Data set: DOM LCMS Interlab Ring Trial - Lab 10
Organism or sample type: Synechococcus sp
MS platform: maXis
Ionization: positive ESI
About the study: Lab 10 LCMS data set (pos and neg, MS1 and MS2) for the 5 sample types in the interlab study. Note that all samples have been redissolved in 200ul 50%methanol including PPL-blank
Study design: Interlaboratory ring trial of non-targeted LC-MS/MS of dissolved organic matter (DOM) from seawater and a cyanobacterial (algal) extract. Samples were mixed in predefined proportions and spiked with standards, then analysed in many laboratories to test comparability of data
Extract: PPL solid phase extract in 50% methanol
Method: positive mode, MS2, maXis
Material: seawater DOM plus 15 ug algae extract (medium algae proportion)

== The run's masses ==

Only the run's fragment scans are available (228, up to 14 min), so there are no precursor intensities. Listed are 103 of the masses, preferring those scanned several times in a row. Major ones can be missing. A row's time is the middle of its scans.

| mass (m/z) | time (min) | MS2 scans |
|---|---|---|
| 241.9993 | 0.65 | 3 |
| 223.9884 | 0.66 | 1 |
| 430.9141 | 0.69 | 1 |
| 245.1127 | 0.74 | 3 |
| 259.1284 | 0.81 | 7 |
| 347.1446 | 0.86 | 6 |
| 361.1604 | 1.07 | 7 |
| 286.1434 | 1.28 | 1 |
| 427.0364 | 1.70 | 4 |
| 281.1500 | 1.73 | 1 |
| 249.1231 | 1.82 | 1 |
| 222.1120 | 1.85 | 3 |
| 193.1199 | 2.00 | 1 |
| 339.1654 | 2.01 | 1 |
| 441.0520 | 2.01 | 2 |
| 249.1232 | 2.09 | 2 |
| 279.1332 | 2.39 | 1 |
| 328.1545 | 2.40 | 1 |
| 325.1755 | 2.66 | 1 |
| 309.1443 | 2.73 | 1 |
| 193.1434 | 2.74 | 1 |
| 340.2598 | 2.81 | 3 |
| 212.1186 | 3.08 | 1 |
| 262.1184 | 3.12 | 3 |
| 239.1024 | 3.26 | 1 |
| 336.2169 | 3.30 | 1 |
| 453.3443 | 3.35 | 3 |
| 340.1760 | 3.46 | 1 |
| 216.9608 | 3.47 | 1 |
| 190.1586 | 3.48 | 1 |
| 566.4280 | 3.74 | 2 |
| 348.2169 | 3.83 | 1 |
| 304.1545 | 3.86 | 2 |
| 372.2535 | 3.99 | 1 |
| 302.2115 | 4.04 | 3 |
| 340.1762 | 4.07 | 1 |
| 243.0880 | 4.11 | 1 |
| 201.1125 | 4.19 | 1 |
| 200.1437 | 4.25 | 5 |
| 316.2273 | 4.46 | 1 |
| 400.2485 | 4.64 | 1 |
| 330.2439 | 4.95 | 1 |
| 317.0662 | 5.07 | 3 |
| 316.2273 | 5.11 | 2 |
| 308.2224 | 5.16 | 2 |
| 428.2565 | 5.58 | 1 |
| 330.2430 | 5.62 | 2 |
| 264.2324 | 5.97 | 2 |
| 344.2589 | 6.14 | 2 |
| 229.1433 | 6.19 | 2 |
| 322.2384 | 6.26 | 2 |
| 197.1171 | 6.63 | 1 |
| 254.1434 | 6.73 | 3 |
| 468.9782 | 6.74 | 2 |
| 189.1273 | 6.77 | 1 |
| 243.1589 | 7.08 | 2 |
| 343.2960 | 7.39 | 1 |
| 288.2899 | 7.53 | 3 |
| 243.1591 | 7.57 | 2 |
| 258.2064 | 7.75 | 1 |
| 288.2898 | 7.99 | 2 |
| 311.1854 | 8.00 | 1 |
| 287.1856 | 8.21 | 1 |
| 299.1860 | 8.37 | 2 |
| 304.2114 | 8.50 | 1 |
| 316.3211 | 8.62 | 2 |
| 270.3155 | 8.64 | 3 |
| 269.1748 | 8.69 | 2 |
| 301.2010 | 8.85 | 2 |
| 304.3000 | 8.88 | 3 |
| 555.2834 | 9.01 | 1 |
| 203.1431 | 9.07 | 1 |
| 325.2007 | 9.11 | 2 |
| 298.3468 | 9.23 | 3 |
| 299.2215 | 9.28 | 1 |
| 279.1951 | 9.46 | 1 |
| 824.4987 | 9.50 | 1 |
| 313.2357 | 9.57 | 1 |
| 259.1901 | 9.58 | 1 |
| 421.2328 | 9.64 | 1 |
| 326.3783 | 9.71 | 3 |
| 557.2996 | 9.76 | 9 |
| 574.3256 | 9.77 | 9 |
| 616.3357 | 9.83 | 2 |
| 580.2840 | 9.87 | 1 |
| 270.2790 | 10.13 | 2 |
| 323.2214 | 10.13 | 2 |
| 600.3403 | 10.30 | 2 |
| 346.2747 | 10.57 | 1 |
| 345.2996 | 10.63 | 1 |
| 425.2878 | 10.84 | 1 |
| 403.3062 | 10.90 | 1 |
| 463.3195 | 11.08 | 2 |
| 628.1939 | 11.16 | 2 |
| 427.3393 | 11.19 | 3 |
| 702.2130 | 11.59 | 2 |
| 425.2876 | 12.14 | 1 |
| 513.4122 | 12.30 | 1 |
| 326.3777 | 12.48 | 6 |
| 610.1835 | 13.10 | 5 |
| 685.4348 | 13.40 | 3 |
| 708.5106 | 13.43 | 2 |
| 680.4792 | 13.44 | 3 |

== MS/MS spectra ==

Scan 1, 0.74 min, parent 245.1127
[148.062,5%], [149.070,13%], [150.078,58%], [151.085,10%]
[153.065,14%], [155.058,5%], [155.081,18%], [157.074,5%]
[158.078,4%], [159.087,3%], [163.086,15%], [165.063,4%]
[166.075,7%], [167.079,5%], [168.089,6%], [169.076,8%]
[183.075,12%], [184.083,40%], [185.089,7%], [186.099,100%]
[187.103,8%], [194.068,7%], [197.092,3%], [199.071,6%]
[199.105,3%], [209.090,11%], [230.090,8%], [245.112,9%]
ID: [M+H]+ of C10H16N2O5, probably Palythine, COC1=C(NCC(=O)O)CC(O)(CO)CC1=N. (p = 0.80). Likely class: Carboxylic acids and derivatives.
Peak assignments: 149.070 C8H9N2O+; 150.078 C8H10N2O+•; 153.065 C7H9N2O2+ (C3H8O3 lost); 155.081 C7H11N2O2+ (C3H6O3 lost); 163.086 C9H11N2O+; 183.075 C8H11N2O3+ (C2H6O2 lost); 184.083 C8H12N2O3+•; 199.071 C8H11N2O4+ (C2H6O lost); 245.112 precursor
Possible structures for C10H16N2O5 [M+H]+ (probability): Palythine, COC1=C(NCC(=O)O)CC(O)(CO)CC1=N (0.80); something else (0.20)

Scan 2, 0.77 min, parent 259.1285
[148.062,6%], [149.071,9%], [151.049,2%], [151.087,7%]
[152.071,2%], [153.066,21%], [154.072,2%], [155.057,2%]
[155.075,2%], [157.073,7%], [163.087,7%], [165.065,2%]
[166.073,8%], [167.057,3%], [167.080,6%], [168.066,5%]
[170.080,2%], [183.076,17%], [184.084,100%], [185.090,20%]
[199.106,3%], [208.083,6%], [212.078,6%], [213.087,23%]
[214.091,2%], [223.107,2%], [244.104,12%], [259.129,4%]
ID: Likely formula C11H18N2O5 ([M+H]+, ion C11H19N2O5+). (p = 0.95).
Peak assignments: 149.071 C8H9N2O+; 151.087 C8H11N2O+; 153.066 C7H9N2O2+; 167.080 C8H11N2O2+ (C3H8O3 lost); 183.076 C8H11N2O3+ (C3H8O2 lost); 184.084 C8H12N2O3+•; 213.087 C9H13N2O4+ (C2H6O lost); 244.104 C10H16N2O5+•; 259.129 precursor

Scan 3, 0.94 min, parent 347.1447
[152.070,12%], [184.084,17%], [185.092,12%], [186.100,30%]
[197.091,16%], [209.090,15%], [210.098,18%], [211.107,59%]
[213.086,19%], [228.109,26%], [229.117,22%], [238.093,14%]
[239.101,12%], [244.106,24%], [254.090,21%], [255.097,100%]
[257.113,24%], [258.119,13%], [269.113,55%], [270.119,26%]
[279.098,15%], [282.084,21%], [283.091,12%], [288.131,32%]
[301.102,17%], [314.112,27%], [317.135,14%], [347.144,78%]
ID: Likely formula C14H22N2O8 ([M+H]+, ion C14H23N2O8+). (p = 0.98). Likely class: Carboxylic acids and derivatives.
Peak assignments: 152.070 C8H10NO2+; 184.084 C8H12N2O3+•; 185.092 C8H13N2O3+; 197.091 C9H13N2O3+; 211.107 C10H15N2O3+; 213.086 C9H13N2O4+; 228.109 C10H16N2O4+•; 229.117 C10H17N2O4+; 238.093 C11H14N2O4+•; 239.101 C11H15N2O4+; 254.090 C11H14N2O5+•; 255.097 C11H15N2O5+ (C3H8O3 lost); 257.113 C11H17N2O5+ (C3H6O3 lost); 258.119 C11H18N2O5+•; 269.113 C12H17N2O5+ (C2H6O3 lost); 282.084 C12H14N2O6+•; 283.091 C12H15N2O6+; 288.131 C12H20N2O6+•; 301.102 C12H17N2O7+ (C2H6O lost); 317.135 C13H21N2O7+ (CH2O lost); 347.144 precursor

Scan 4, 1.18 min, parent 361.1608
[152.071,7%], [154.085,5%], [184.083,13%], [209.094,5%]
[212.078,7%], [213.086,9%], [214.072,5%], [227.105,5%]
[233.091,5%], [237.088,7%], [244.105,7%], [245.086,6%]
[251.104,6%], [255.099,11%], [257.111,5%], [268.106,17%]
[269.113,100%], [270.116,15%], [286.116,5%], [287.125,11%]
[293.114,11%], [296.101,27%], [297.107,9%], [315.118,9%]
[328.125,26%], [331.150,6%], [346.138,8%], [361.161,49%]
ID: Likely formula C15H24N2O8 ([M+H]+, ion C15H25N2O8+). (p = 0.95). Likely class: Carboxylic acids and derivatives.
Peak assignments: 152.071 C8H10NO2+; 154.085 C8H12NO2+; 184.083 C8H12N2O3+•; 213.086 C9H13N2O4+; 233.091 C12H13N2O3+; 269.113 C12H17N2O5+ (C3H8O3 lost); 315.118 C13H19N2O7+ (C2H6O lost); 328.125 C14H20N2O7+•; 331.150 C14H23N2O7+ (CH2O lost); 361.161 precursor

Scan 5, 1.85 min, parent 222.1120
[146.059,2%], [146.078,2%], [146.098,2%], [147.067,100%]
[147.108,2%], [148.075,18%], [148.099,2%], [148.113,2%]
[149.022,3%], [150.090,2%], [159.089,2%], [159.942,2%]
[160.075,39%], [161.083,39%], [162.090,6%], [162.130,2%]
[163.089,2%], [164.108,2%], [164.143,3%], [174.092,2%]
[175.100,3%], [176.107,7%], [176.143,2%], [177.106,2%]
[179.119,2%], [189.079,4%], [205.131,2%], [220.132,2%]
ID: Likely formula C12H15NO3 ([M+H]+, ion C12H16NO3+). (p = 0.89).
Peak assignments: 147.067 C9H9NO+•; 148.075 C9H10NO+ (C3H6O2 lost); 160.075 C10H10NO+ (C2H6O2 lost); 161.083 C10H11NO+•; 162.090 C10H12NO+ (C2H4O2 lost); 176.107 C11H14NO+ (CH2O2 lost)

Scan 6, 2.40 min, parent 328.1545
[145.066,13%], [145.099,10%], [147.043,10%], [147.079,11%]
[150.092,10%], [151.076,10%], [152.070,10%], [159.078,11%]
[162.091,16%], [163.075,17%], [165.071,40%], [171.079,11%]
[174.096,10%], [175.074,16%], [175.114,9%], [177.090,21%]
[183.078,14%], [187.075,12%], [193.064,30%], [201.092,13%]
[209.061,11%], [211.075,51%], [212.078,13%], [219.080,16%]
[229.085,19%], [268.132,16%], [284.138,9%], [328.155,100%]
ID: [M+H]+ of C19H21NO4; probably 6-Monoacetylmorphine, CC(=O)OC1C=CC2C3Cc4ccc(O)c5c4C2(CCN3C)C1O5 or a near isomer. (p = 0.78).
Peak assignments: 147.043 C9H7O2+; 147.079 C10H11O+; 151.076 C9H11O2+; 152.070 C8H10NO2+; 162.091 C10H12NO+; 163.075 C10H11O2+; 177.090 C11H13O2+; 187.075 C12H11O2+; 193.064 C14H9O+; 211.075 C14H11O2+; 219.080 C16H11O+; 229.085 C14H13O3+ (C5H9NO lost); 268.132 C17H18NO2+ (C2H4O2 lost); 328.155 precursor
Possible structures for C19H21NO4 [M+H]+ (probability): 6-Monoacetylmorphine, CC(=O)OC1C=CC2C3Cc4ccc(O)c5c4C2(CCN3C)C1O5 (0.35); 3-Monoacetylmorphine, CC(=O)Oc1ccc2c3c1OC1C(O)C=CC4C(C2)N(C)CCC341 (0.24); something else (0.41)

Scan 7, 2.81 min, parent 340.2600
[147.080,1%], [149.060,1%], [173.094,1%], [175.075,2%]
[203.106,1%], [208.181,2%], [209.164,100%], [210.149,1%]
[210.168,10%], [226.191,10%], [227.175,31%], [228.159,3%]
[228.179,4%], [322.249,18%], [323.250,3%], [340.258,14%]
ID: [M+H]+ of C18H33N3O3; best candidate, uncertain: O=C1CCCCCNC(=O)CCCCCNC(=O)CCCCCN1. (p = 0.63).
Peak assignments: 209.164 C12H21N2O+; 226.191 C12H24N3O+; 227.175 C12H23N2O2+; 322.249 C18H32N3O2+ (H2O lost); 340.258 precursor
Possible structures for C18H33N3O3 [M+H]+ (probability): O=C1CCCCCNC(=O)CCCCCNC(=O)CCCCCN1 (0.63); something else (0.37)

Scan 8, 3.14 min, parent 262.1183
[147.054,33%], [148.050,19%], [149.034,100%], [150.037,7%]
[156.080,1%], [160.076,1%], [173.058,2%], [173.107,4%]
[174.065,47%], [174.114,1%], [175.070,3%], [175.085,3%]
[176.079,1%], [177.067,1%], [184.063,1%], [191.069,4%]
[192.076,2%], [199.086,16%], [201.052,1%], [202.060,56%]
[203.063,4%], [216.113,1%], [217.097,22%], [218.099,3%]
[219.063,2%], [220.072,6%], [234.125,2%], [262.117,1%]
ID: Neutral formula C13H15N3O3 ([M+H]+); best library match Imazapyr, SMILES N1=C(c2ncccc2C(=O)O)NC(=O)C1(C)C(C)C.
Peak assignments: 147.054 C8H7N2O+; 148.050 C7H6N3O+; 149.034 C7H5N2O2+; 173.107 C11H13N2+ (C2H3NO3 lost); 174.065 C9H8N3O+ (C4H8O2 lost); 175.085 C10H11N2O+ (C3H5NO2 lost); 192.076 C9H10N3O2+ (C4H6O lost); 199.086 C12H11N2O+ (CH5NO2 lost); 202.060 C10H8N3O2+ (C3H8O lost); 216.113 C12H14N3O+ (CH2O2 lost); 217.097 C12H13N2O2+ (CH3NO lost); 220.072 C10H10N3O3+ (C3H6 lost); 262.117 precursor

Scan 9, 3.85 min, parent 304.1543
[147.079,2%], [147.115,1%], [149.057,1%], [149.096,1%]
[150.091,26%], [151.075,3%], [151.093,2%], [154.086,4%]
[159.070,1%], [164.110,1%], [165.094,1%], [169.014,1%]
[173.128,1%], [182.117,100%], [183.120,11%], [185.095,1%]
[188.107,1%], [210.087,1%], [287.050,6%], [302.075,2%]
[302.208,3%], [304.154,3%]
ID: [M+H]+ of C17H21NO4, probably Cocaine, COC(=O)C1C(OC(=O)c2ccccc2)CC2CCC1N2C. (p = 0.78). Likely class: Benzene and substituted derivatives.
Peak assignments: 150.091 C9H12NO+; 154.086 C8H12NO2+; 182.117 C10H16NO2+ from *C1CC2CCC(C1C(=O)OC)N2C; 304.154 precursor
Possible structures for C17H21NO4 [M+H]+ (probability): Cocaine, COC(=O)C1C(OC(=O)c2ccccc2)CC2CCC1N2C (0.78); COC(=O)C1(OC(=O)c2ccccc2)CC2CCC(C1)N2C (0.04); something else (0.18)

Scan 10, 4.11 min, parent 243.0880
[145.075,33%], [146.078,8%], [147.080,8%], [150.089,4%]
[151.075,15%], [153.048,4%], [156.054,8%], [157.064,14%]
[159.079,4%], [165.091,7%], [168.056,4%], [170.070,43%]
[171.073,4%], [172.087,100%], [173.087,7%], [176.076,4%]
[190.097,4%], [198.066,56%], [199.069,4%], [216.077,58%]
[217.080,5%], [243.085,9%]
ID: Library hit: lumichrome; C12H10N4O2; [M+H]+; Cc1cc2nc3nc(O)nc(O)c3nc2cc1C. Belongs to Organoheterocyclic compounds > Pteridines and derivatives.
Peak assignments: 145.075 C9H9N2+ (C3H2N2O2 lost); 170.070 C10H8N3+ (C2H3NO2 lost); 172.087 C10H10N3+ (C2HNO2 lost); 198.066 C11H8N3O+ (CH3NO lost); 216.077 C11H10N3O2+ (HCN lost); 243.085 precursor

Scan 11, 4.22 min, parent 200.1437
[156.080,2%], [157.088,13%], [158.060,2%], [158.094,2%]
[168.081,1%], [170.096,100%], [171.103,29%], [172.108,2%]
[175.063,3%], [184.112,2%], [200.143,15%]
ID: Likely formula C14H17N ([M+H]+, ion C14H18N+). (p = 0.98). Likely class: Quinolines and derivatives.
Peak assignments: 157.088 C11H11N+•; 170.096 C12H12N+ (C2H6 lost); 171.103 C12H13N+•; 200.143 precursor

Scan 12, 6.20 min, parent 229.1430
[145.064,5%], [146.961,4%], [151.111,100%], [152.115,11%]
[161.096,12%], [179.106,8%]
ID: Likely formula C12H20O4 ([M+H]+, ion C12H21O4+). (p = 0.91).
Peak assignments: 145.064 C10H9O+; 151.111 C10H15O+ (C2H6O3 lost); 161.096 C11H13O+; 179.106 C11H15O2+

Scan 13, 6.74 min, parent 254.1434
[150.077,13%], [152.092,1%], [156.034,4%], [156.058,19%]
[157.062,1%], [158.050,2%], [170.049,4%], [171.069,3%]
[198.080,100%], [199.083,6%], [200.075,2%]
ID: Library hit: Irgarol; C11H19N5S; [M+H]+; CSc1nc(NC2CC2)nc(NC(C)(C)C)n1. Belongs to Organoheterocyclic compounds > Triazines.
Peak assignments: 150.077 C6H8N5+; 156.058 C6H10N3S+ (C5H10N2 lost); 170.049 C5H8N5S+ (C6H12 lost); 171.069 C6H11N4S+ (C5H9N lost); 198.080 C7H12N5S+ from *Nc1nc(NC2CC2)nc(SC)n1

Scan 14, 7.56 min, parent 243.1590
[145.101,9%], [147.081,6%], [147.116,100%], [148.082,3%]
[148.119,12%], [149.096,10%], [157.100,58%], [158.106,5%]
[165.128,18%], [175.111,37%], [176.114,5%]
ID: Likely formula C13H22O4 ([M+H]+, ion C13H23O4+). (p = 0.94).
Peak assignments: 145.101 C11H13+; 147.116 C11H15+; 149.096 C10H13O+; 157.100 C12H13+; 175.111 C12H15O+

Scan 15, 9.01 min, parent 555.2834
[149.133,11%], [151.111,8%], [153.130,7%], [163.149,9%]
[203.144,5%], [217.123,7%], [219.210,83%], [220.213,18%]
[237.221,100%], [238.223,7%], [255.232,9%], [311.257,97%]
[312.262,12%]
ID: Tentatively the lipid SQMG 16:1 (C25H46O11S, [M+H]+). (p = 0.67).
Peak assignments: 151.111 C10H15O+; 219.210 C16H27+; 237.221 C16H29O+; 311.257 C19H35O3+

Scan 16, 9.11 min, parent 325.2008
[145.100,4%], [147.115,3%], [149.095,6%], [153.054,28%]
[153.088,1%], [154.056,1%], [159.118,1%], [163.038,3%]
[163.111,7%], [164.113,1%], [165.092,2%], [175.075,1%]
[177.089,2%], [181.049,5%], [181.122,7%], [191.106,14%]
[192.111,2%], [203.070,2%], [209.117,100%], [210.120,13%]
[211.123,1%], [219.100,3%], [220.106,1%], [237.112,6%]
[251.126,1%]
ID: Likely formula C18H28O5 ([M+H]+, ion C18H29O5+). (p = 0.97).
Peak assignments: 149.095 C10H13O+; 153.054 C8H9O3+; 163.111 C11H15O+; 181.049 C9H9O4+; 181.122 C11H17O2+; 191.106 C12H15O2+; 209.117 C12H17O3+; 237.112 C13H17O4+ (C5H12O lost)

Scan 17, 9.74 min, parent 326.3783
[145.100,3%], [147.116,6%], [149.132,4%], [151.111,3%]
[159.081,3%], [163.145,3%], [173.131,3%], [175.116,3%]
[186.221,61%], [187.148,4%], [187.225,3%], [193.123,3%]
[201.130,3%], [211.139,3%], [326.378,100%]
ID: [M]+ of C22H48N; a weak lead is Didecyl-dimethylammonium, CCCCCCCCCC[N+](C)(C)CCCCCCCCCC or something close to it. (p = 0.66). Likely class: Organonitrogen compounds.
Peak assignments: 186.221 C12H28N+; 326.378 precursor

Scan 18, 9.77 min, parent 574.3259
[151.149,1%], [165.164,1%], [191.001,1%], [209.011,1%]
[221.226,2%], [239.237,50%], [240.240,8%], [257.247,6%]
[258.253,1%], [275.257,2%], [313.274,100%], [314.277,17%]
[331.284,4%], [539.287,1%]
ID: Tentatively the lipid SQMG 16:0 (C25H48O11S, [M+NH4]+). (p = 0.54).
Peak assignments: 239.237 C16H31O+; 257.247 C16H33O2+; 313.274 C19H37O3+; 331.284 C19H39O4+

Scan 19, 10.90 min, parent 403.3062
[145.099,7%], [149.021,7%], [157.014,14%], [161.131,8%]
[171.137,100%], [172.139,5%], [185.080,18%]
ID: [M+H]+ of C22H42O6, probably Triethylene glycol bis(2-ethylhexanoate), CCCCC(CC)C(=O)OCCOCCOCCOC(=O)C(CC)CCCC. (p = 0.78).
Peak assignments: 171.137 C10H19O2+ from *CCOC(=O)C(CC)CCCC; 185.080 C9H13O4+
Possible structures for C22H42O6 [M+H]+ (probability): Triethylene glycol bis(2-ethylhexanoate), CCCCC(CC)C(=O)OCCOCCOCCOC(=O)C(CC)CCCC (0.78); something else (0.22)

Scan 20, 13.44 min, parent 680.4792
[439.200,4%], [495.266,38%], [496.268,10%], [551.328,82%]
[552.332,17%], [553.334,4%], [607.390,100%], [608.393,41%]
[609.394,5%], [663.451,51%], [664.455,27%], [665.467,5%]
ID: [M+NH4]+ of C42H63O4P, probably Tris(2,4-di-tert-butylphenyl)phosphate, CC(C)(C)c1ccc(OP(=O)(Oc2ccc(C(C)(C)C)cc2C(C)(C)C)Oc2ccc(C(C)(C)C)cc2C(C)(C)C)c(C(C)(C)C)c1. (p = 0.80). Likely class: Organic phosphoric acids and derivatives.
Peak assignments: 439.200 C26H32O4P+; 495.266 C30H40O4P+; 551.328 C34H48O4P+; 607.390 C38H56O4P+ (C4H11N lost); 663.451 C42H64O4P+ (NH3 lost)
Possible structures for C42H63O4P [M+NH4]+ (probability): Tris(2,4-di-tert-butylphenyl)phosphate, CC(C)(C)c1ccc(OP(=O)(Oc2ccc(C(C)(C)C)cc2C(C)(C)C)Oc2ccc(C(C)(C)C)cc2C(C)(C)C)c(C(C)(C)C)c1 (0.80); something else (0.20)

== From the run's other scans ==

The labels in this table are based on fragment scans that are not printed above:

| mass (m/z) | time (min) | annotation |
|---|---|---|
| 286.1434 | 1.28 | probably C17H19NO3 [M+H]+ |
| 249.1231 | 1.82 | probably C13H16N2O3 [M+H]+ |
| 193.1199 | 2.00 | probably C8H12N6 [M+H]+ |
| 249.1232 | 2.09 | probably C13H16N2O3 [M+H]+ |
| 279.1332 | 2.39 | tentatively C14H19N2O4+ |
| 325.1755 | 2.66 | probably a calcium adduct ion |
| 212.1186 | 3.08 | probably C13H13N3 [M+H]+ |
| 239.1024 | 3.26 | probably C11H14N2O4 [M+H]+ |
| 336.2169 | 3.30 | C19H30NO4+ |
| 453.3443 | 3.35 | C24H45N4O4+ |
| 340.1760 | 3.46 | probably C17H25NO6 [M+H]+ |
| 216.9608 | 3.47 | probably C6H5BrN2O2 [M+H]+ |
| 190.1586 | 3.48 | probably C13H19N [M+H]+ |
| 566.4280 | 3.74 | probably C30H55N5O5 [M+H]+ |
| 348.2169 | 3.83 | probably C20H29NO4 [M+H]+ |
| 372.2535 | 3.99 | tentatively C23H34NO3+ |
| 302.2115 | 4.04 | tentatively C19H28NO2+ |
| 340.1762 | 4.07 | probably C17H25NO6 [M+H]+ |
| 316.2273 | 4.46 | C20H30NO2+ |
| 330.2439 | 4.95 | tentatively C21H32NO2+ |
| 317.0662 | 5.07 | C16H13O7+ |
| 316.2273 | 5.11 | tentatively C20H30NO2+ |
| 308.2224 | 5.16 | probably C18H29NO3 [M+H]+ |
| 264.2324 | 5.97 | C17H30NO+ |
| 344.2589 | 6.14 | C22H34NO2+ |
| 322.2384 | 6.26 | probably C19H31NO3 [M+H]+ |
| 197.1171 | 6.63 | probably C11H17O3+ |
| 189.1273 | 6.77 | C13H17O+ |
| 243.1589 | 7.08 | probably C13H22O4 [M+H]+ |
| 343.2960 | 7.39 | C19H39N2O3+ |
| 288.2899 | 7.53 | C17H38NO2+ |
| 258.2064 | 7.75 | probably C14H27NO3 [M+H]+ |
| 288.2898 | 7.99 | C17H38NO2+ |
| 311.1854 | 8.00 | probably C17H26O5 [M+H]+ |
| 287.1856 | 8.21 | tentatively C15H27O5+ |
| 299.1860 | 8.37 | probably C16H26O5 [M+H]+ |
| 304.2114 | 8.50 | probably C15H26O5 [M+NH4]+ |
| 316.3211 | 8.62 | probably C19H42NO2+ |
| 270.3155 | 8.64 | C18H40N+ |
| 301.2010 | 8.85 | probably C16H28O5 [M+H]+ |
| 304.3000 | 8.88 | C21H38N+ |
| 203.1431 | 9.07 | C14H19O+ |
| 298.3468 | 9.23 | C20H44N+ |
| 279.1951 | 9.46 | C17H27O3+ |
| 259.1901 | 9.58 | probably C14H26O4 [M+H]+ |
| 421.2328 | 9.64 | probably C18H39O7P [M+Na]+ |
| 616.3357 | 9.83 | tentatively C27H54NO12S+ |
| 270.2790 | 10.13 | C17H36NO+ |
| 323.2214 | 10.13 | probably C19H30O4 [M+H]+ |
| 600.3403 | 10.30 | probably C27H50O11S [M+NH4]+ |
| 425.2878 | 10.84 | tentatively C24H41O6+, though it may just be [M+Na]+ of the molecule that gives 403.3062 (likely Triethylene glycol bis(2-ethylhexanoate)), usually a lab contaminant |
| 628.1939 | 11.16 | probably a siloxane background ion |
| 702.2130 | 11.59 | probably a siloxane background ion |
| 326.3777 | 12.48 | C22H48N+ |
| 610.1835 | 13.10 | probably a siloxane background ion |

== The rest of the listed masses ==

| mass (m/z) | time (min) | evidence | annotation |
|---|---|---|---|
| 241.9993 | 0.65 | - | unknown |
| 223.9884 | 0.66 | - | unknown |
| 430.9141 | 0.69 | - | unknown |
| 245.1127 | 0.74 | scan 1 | likely Palythine, C10H16N2O5 [M+H]+ |
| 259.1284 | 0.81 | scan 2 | probably C11H18N2O5 [M+H]+ |
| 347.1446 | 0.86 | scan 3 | probably C14H22N2O8 [M+H]+ |
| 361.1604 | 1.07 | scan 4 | probably C15H24N2O8 [M+H]+ |
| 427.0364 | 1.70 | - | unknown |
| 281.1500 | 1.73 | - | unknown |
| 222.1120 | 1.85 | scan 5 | probably C12H15NO3 [M+H]+ |
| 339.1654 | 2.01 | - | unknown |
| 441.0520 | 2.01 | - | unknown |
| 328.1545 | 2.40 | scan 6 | likely 6-Monoacetylmorphine or an isomer, C19H21NO4 [M+H]+ |
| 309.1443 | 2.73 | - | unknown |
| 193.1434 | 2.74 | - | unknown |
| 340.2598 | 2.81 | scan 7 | tentatively O=C1CCCCCNC(=O)CCCCCNC(=O)CCCCCN1, C18H33N3O3 [M+H]+, usually a lab contaminant |
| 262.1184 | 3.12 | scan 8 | putatively Imazapyr, C13H15N3O3 [M+H]+ |
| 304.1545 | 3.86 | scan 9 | likely Cocaine, C17H21NO4 [M+H]+ |
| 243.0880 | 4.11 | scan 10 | putatively lumichrome, C12H10N4O2 [M+H]+ |
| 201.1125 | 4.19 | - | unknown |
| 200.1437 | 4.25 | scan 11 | probably C14H17N [M+H]+ |
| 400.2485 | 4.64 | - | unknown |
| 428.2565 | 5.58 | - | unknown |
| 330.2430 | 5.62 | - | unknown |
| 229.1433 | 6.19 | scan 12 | probably C12H20O4 [M+H]+ |
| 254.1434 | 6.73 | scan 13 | putatively Irgarol, C11H19N5S [M+H]+ |
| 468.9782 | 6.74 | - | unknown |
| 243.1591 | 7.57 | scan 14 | probably C13H22O4 [M+H]+ |
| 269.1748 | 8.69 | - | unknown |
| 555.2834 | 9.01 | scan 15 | tentatively SQMG 16:1, C25H46O11S [M+H]+ |
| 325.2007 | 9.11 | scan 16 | probably C18H28O5 [M+H]+ |
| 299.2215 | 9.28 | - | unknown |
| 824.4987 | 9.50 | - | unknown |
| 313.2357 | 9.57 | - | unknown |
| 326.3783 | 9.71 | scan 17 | tentatively Didecyl-dimethylammonium or an isomer, C22H48N [M]+, usually a lab contaminant |
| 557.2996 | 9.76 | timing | probably [M+H]+ of the molecule that gives 574.3256 (tentatively SQMG 16:0) |
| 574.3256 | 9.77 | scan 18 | tentatively SQMG 16:0, C25H48O11S [M+NH4]+ |
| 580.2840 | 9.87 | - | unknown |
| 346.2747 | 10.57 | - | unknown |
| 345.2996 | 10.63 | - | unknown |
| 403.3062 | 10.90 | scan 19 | likely Triethylene glycol bis(2-ethylhexanoate), C22H42O6 [M+H]+, usually a lab contaminant |
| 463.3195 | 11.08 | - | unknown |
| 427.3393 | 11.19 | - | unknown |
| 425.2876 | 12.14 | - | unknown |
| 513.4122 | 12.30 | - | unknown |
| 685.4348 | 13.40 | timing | probably [M+Na]+ of the molecule that gives 680.4792 (likely Tris(2,4-di-tert-butylphenyl)phosphate), usually a lab contaminant |
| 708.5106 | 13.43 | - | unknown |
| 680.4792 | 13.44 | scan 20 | likely Tris(2,4-di-tert-butylphenyl)phosphate, C42H63O4P [M+NH4]+, usually a lab contaminant |

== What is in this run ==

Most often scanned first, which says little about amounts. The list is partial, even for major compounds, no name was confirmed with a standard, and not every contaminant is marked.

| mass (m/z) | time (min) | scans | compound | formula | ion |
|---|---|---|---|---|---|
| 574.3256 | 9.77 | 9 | tentatively SQMG 16:0 | C25H48O11S | [M+NH4]+ |
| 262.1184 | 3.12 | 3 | putatively Imazapyr | C13H15N3O3 | [M+H]+ |
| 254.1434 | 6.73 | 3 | putatively Irgarol | C11H19N5S | [M+H]+ |
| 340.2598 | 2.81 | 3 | tentatively O=C1CCCCCNC(=O)CCCCCNC(=O)CCCCCN1, usually a lab contaminant | C18H33N3O3 | [M+H]+ |
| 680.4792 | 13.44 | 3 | likely Tris(2,4-di-tert-butylphenyl)phosphate, usually a lab contaminant | C42H63O4P | [M+NH4]+ |
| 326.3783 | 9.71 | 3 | tentatively Didecyl-dimethylammonium or an isomer, usually a lab contaminant | C22H48N | [M]+ |
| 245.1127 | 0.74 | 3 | likely Palythine | C10H16N2O5 | [M+H]+ |
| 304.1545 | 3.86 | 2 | likely Cocaine | C17H21NO4 | [M+H]+ |
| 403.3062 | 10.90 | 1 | likely Triethylene glycol bis(2-ethylhexanoate), usually a lab contaminant | C22H42O6 | [M+H]+ |
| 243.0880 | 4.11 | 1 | putatively lumichrome | C12H10N4O2 | [M+H]+ |
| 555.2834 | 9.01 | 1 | tentatively SQMG 16:1 | C25H46O11S | [M+H]+ |
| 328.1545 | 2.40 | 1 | likely 6-Monoacetylmorphine or an isomer | C19H21NO4 | [M+H]+ |